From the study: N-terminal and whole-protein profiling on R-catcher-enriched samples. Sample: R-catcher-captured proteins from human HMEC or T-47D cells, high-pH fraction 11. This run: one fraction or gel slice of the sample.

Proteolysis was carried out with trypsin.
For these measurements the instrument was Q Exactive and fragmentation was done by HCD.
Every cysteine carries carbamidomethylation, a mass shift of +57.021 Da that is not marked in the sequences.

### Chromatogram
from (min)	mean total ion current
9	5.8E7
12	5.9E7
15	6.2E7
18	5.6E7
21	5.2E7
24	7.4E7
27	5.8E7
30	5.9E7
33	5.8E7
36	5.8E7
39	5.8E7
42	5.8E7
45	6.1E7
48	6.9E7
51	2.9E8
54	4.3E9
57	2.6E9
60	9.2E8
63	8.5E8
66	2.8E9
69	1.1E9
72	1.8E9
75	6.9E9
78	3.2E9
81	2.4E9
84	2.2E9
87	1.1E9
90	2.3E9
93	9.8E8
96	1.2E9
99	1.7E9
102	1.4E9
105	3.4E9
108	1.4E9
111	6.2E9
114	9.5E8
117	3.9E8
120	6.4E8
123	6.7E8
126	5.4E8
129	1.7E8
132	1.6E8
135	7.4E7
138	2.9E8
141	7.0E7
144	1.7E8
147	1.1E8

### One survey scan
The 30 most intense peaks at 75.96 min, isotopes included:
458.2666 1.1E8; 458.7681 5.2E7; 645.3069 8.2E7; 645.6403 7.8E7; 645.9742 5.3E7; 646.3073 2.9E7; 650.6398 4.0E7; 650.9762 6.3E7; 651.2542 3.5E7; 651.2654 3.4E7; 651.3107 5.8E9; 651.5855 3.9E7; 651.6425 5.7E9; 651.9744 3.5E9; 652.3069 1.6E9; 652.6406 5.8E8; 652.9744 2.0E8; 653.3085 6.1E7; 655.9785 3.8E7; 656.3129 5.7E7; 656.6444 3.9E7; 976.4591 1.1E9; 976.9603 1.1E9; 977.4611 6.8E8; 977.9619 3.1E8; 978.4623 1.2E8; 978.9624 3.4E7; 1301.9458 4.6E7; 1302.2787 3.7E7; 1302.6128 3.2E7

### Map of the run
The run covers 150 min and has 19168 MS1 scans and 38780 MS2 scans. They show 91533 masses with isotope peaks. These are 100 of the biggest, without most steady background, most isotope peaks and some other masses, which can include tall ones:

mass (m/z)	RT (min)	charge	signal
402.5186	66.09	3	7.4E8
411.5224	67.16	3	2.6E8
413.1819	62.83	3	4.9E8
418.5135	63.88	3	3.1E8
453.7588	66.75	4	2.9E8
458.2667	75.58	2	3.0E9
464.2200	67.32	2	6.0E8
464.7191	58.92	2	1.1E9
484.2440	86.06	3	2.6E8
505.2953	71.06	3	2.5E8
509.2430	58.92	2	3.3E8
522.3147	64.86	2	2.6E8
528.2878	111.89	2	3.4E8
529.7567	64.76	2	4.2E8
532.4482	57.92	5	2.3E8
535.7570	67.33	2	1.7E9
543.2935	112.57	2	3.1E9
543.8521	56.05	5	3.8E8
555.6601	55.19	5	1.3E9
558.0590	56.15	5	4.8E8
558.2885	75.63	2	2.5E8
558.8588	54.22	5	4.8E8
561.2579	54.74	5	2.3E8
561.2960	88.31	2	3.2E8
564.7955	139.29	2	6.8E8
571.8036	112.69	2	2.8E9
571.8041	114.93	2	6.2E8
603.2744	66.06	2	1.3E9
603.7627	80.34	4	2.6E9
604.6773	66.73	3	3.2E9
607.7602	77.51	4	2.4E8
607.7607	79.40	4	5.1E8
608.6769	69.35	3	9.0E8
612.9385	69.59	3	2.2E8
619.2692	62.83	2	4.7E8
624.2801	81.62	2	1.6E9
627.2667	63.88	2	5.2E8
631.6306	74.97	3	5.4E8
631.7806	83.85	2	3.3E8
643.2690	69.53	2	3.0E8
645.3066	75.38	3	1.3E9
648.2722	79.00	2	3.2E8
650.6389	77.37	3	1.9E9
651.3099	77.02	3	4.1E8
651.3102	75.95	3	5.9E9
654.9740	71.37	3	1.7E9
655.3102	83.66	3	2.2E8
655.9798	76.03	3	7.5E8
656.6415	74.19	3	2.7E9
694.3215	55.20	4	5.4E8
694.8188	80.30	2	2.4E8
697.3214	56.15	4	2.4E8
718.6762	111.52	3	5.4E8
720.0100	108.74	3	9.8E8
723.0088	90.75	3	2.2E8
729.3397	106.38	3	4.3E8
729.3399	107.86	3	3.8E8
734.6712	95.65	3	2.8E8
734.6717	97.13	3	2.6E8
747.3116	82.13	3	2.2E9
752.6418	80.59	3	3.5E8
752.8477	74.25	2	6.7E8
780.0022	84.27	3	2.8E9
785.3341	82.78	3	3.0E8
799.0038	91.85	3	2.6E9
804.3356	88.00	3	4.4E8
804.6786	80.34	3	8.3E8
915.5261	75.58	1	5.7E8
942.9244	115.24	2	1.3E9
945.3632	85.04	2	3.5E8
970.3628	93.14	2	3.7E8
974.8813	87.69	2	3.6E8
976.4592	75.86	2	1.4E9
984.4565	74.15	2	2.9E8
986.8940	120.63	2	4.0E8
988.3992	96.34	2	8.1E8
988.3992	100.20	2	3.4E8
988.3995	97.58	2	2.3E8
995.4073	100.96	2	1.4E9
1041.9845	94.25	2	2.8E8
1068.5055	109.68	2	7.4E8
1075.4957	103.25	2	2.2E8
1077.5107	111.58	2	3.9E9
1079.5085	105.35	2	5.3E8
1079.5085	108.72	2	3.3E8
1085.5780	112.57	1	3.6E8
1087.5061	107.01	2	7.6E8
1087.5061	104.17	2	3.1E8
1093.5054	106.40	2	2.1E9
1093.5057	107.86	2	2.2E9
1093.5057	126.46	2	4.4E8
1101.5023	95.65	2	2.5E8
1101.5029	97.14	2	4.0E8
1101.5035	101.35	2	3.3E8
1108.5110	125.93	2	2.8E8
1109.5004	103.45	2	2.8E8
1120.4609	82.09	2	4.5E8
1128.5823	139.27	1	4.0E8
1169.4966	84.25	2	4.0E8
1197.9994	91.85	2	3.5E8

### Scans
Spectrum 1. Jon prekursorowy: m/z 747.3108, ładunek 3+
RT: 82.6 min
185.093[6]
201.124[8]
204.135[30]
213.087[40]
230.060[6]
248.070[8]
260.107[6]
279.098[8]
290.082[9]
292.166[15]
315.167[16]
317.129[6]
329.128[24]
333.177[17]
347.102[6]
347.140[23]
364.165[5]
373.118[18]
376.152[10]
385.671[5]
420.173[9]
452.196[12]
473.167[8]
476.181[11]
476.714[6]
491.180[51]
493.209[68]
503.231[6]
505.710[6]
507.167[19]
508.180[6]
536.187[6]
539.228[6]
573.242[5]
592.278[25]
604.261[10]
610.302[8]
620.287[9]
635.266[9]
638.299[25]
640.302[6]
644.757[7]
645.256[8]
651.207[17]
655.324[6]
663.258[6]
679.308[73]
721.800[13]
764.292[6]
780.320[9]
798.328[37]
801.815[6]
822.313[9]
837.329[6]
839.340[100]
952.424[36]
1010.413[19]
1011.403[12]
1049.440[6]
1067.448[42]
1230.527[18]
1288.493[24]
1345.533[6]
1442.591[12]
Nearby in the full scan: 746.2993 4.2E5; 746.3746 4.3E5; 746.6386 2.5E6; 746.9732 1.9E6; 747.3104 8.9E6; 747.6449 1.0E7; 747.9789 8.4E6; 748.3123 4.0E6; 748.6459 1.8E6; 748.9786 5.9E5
Putative peptide: YKCSVCPDYDLCSVCEGK
Conf.: 99%
Other possibilities: none found
From: Sequestosome-1 (SQSTM1, Q13501)
Assignments: int(PD-CO) (185.093), y(2) (204.135), int(PD) (213.087), int(CS-H2O) (230.060), int(CS) (248.070), int(VC) (260.107), int(DY) (279.098), int(CE) (290.082), b(2) (292.166), y(3)-H2O (315.167), int(CSV-H2O) (329.128), y(3) (333.177), int(CEG) (347.102), int(CSV) (347.140), int(CPD) (373.118), int(PDY) (376.152), y(7) 2+ (420.173), b(3) (452.196), y(4)-NH3 (476.181), y(8) 2+ (476.714), int(PDYD) (491.180), y(4) (493.209), b(8) 2+ (505.710), int(CSVC) (507.167), b(4) (539.228), y(5) (592.278), int(PDYDL) (604.261), a(5) (610.302), b(5)-H2O (620.287), b(5) (638.299), b(10) 2+ (644.757), b(10) 2+ isotope (645.256), y(6) (679.308), y(12) 2+ (721.800), int(PDYDLC) (764.292), b(6)-H2O (780.320), b(6) (798.328), y(13) 2+ (801.815), y(7)-NH3 (822.313), y(7) (839.340), y(8) (952.424), b(8) (1010.413), y(9)-H2O (1049.440), y(9) (1067.448), y(10) (1230.527), b(10) (1288.493), y(11) (1345.533), y(12) (1442.591)

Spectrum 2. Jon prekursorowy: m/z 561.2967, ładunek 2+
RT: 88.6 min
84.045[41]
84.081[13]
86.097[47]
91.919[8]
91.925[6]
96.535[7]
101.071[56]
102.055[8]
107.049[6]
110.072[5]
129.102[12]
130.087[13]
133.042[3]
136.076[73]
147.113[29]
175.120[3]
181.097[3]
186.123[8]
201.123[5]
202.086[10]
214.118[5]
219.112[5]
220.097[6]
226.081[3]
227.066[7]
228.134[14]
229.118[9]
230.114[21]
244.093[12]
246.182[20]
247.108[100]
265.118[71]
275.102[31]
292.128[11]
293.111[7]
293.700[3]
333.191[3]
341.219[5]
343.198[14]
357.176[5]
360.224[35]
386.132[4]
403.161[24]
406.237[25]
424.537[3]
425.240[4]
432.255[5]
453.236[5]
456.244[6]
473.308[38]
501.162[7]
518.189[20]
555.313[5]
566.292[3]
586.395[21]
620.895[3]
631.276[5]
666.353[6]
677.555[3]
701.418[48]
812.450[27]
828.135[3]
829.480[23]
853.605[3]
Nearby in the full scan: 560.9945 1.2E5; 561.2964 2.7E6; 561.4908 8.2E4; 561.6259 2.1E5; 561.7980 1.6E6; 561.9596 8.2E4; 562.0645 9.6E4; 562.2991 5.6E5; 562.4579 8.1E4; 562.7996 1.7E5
Putative peptide: EYQDLLNVK
Conf.: 99%
Other possibilities: none found
From: Vimentin (VIM, P08670) (or a close relative)
Assignments: E-H2O immonium (84.045), K-NH3 immonium (84.081), L/I immonium (86.097), Q immonium (101.071), a(1) (102.055), y(1)-H2O (129.102), y(1)-NH3 (130.087), Y immonium (136.076), y(1) (147.113), int(NV-CO) (186.123), int(DL-CO) (201.123), int(NV) (214.118), int(LN) (228.134), int(DL) (229.118), int(QD) (244.093), y(2) (246.182), a(2) (265.118), b(2)-H2O (275.102), int(YQ) (292.128), b(2) (293.111), y(5) 2+ (293.700), int(LLN) (341.219), y(3)-NH3 (343.198), int(QDL) (357.176), y(3) (360.224), b(3)-H2O (403.161), y(7)-H2O 2+ (406.237), int(DLLN) (456.244), y(4) (473.308), b(4)-H2O (518.189), y(5) (586.395), b(5)-H2O (631.276), y(6) (701.418), y(7)-NH3 (812.450), y(7) (829.480)

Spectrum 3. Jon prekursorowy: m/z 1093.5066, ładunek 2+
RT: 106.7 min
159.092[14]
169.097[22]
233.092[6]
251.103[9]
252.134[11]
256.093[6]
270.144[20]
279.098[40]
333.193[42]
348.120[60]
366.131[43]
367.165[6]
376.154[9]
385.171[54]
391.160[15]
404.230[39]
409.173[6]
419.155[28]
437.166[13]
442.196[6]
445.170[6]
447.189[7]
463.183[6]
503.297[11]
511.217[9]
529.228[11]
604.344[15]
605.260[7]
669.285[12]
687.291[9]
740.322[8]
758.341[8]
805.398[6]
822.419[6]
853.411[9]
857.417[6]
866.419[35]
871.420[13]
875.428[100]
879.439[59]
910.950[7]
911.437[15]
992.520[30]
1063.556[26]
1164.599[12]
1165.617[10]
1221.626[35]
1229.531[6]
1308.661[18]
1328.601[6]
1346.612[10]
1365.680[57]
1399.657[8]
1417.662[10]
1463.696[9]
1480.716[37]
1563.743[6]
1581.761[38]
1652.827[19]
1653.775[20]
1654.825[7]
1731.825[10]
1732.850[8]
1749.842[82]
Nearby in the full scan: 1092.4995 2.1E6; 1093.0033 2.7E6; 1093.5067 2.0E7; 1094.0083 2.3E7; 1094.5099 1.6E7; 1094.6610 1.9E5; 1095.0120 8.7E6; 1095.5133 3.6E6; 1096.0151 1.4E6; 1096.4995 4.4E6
Putative peptide: YDSAPATDGSGTALGW(diox)TVAWK
Conf.: 90%
Other possibilities: none found
From: Streptavidin (P22629, Streptomyces avidinii), a common contaminant
Assignments: W immonium (159.092), int(AP) (169.097), a(2) (251.103), int(PAT-H2O) (252.134), int(PAT) (270.144), b(2) (279.098), y(2) (333.193), b(3)-H2O (348.120), b(3) (366.131), int(PATD) (385.171), y(3) (404.230), a(4) (409.173), b(4)-H2O (419.155), b(4) (437.166), int(PATDG) (442.196), y(4) (503.297), int(PATDGS) (529.228), y(5) (604.344), b(6) (605.260), y(6)-NH3 (805.398), y(6) (822.419), y(17)-H2O 2+ (866.419), y(17) 2+ (875.428), y(7) (879.439), y(18) 2+ (910.950), y(8) (992.520), y(9) (1063.556), y(10) (1164.599), y(11) (1221.626), y(12) (1308.661), y(13) (1365.680), y(14)-NH3 (1463.696), y(14) (1480.716), y(15)-H2O (1563.743), y(15) (1581.761), y(17)-H2O (1731.825), y(17) (1749.842)

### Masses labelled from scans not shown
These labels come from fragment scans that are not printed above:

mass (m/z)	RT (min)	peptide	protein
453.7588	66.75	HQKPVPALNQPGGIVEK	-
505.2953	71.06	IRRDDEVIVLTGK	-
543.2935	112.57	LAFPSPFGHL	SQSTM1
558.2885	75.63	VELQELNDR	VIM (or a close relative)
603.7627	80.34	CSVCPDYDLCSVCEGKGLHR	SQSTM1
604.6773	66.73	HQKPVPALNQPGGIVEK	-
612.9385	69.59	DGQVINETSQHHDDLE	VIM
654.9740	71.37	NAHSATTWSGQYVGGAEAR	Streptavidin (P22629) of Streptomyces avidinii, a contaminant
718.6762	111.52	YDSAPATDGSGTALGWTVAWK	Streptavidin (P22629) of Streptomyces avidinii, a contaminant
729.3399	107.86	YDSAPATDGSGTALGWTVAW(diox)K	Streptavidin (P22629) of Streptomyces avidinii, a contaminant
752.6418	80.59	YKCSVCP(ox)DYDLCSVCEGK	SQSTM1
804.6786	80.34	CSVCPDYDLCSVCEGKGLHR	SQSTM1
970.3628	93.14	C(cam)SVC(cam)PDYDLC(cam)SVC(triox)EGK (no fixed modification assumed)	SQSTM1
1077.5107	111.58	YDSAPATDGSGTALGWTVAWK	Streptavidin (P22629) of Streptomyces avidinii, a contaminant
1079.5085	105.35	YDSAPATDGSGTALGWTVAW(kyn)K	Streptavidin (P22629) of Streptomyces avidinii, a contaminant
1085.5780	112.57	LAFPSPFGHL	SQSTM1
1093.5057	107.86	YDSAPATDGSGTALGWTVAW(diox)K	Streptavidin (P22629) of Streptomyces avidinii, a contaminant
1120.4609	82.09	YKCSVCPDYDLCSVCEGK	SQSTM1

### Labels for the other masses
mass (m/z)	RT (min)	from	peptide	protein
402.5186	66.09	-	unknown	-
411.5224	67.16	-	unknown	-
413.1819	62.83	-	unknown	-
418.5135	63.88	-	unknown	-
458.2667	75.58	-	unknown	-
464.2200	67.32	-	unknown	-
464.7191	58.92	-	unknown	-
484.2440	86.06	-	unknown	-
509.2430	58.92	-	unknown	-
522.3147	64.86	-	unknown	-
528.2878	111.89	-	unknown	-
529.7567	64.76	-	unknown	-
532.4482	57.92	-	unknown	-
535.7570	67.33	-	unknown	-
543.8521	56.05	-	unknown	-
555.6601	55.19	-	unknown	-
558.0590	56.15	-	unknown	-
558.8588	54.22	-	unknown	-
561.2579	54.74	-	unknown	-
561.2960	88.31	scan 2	EYQDLLNVK	VIM (or a close relative)
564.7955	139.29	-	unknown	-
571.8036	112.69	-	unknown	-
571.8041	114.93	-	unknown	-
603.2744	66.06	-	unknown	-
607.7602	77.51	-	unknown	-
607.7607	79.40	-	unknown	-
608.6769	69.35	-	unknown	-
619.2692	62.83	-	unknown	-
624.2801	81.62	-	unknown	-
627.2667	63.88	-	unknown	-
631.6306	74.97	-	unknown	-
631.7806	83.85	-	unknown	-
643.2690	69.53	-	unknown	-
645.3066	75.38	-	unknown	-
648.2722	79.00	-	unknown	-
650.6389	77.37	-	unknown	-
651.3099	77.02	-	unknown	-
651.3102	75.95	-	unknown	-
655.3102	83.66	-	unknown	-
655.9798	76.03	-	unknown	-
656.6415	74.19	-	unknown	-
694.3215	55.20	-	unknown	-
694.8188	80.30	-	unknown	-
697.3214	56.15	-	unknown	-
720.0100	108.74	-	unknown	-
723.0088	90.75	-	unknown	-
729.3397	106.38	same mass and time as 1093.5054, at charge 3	YDSAPATDGSGTALGW(diox)TVAWK	Streptavidin (P22629) of Streptomyces avidinii, a contaminant
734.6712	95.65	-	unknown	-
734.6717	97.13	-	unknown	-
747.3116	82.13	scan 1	YKCSVCPDYDLCSVCEGK	SQSTM1
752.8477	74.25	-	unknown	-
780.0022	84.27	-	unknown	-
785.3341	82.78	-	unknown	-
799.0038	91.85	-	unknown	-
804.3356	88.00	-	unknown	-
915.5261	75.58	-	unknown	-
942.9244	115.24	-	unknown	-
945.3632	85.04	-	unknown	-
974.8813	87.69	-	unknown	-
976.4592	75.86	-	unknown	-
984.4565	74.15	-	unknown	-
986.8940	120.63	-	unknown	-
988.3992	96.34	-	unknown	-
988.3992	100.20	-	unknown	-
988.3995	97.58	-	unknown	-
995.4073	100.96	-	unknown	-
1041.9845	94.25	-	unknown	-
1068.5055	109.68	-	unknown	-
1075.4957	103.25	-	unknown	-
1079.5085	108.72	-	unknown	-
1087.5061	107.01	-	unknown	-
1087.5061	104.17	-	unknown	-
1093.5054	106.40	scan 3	YDSAPATDGSGTALGW(diox)TVAWK	Streptavidin (P22629) of Streptomyces avidinii, a contaminant
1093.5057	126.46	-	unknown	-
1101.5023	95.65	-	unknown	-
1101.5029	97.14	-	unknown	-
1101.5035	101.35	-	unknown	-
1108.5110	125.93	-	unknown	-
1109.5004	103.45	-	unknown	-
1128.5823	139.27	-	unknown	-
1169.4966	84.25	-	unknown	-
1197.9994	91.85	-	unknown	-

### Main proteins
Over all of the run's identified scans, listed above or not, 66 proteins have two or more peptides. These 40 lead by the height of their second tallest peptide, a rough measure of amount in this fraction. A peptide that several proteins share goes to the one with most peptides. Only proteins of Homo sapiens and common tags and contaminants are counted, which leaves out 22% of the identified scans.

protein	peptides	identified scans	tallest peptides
Sequestosome-1 (SQSTM1, Q13501)	20	95	3.1E9 2.6E9 2.2E9
Streptavidin (P22629, Streptomyces avidinii), a common contaminant	11	103	3.9E9 1.7E9 1.7E8
Vimentin (VIM, P08670)	12	23	3.2E8 2.5E8 2.2E8
Keratin, type II cytoskeletal 1 (KRT1, P04264), a common contaminant	2	4	2.1E7 1.5E7
Stress-70 protein, mitochondrial (HSPA9, P38646)	4	7	2.1E7 1.3E7 9.0E6
Delta-1-pyrroline-5-carboxylate dehydrogenase, mitochondrial (ALDH4A1, P30038)	3	4	1.7E7 9.4E6 8.8E5
Methylcrotonoyl-CoA carboxylase beta chain, mitochondrial (MCCC2, Q9HCC0)	2	2	4.7E7 9.2E6
Pyruvate carboxylase, mitochondrial (PC, P11498)	7	11	2.7E7 8.4E6 6.1E6
Persulfide dioxygenase ETHE1, mitochondrial (ETHE1, O95571)	2	4	9.9E7 7.2E6
Glutamate dehydrogenase 1, mitochondrial (GLUD1, P00367)	4	5	3.3E7 6.5E6 1.9E6
Oxygen-dependent coproporphyrinogen-III oxidase, mitochondrial (CPOX, P36551)	4	5	1.8E7 6.2E6 4.2E6
Laminin subunit alpha-3 (LAMA3, Q16787)	4	5	8.5E6 5.8E6 1.1E6
Trypsin (P00761, Sus scrofa), a common contaminant	3	3	1.1E7 5.0E6 2.2E6
Propionyl-CoA carboxylase beta chain, mitochondrial (PCCB, P05166)	4	5	8.6E6 4.1E6 3.6E6
Histone H2B type 3-B (H2BC26, Q8N257) (or a close relative)	2	3	4.2E6 4.1E6
Heat shock 70 kDa protein 1A (HSPA1A, P0DMV8)	5	5	1.3E7 3.9E6 2.7E6
Keratin, type I cytoskeletal 10 (KRT10, P13645), a common contaminant	4	5	5.8E7 3.7E6 2.1E6
Laminin subunit beta-3 (LAMB3, Q13751)	4	4	3.6E6 3.6E6 2.0E6
Large ribosomal subunit protein bL12m (MRPL12, P52815)	2	2	6.0E6 3.6E6
Early endosome antigen 1 (EEA1, Q15075)	4	5	6.3E6 3.4E6 2.7E6
Heterogeneous nuclear ribonucleoprotein L (HNRNPL, P14866)	2	2	4.8E6 3.4E6
Large ribosomal subunit protein mL43 (MRPL43, Q8N983)	2	2	5.5E6 3.2E6
Keratin, type II cytoskeletal 2 epidermal (KRT2, P35908), a common contaminant	3	3	7.1E6 3.0E6 6.2E5
Dipeptidyl peptidase 1 (CTSC, P53634)	3	4	7.7E6 2.7E6 2.5E6
Laminin subunit gamma-2 (LAMC2, Q13753)	3	3	1.1E7 2.4E6 1.2E6
Alpha-aminoadipic semialdehyde dehydrogenase (ALDH7A1, P49419)	2	3	1.1E7 2.4E6
Endoplasmic reticulum chaperone BiP (HSPA5, P11021)	3	4	3.8E6 2.0E6 1.2E6
Acylamino-acid-releasing enzyme (APEH, P13798)	2	2	2.4E6 2.0E6
Protein NipSnap homolog 1 (NIPSNAP1, Q9BPW8)	4	5	2.5E6 1.9E6 1.3E6
Thymidine kinase 2, mitochondrial (TK2, O00142)	3	3	3.2E6 1.9E6 9.9E5
Protein NipSnap homolog 3A (NIPSNAP3A, Q9UFN0)	3	4	8.4E6 1.8E6 1.5E6
Heat shock protein beta-1 (HSPB1, P04792)	3	3	5.5E6 1.6E6 5.2E5
Short/branched chain specific acyl-CoA dehydrogenase, mitochondrial (ACADSB, P45954)	2	2	1.1E7 1.6E6
Keratin, type II cytoskeletal 8 (KRT8, P05787)	2	2	7.8E6 1.5E6
Large ribosomal subunit protein uL15m (MRPL15, Q9P015)	2	2	1.9E6 1.3E6
Histone H4 (H4C1, P62805)	2	3	5.3E6 1.2E6
Actin, cytoplasmic 1 (ACTB, P60709) (or a close relative)	4	5	1.9E6 1.1E6 6.5E5
Large ribosomal subunit protein uL2m (MRPL2, Q5T653)	2	2	1.1E6 1.0E6
Small ribosomal subunit protein bS1m (MRPS28, Q9Y2Q9)	2	2	3.4E6 1.0E6
Cathepsin B (CTSB, P07858)	2	3	7.8E6 9.5E5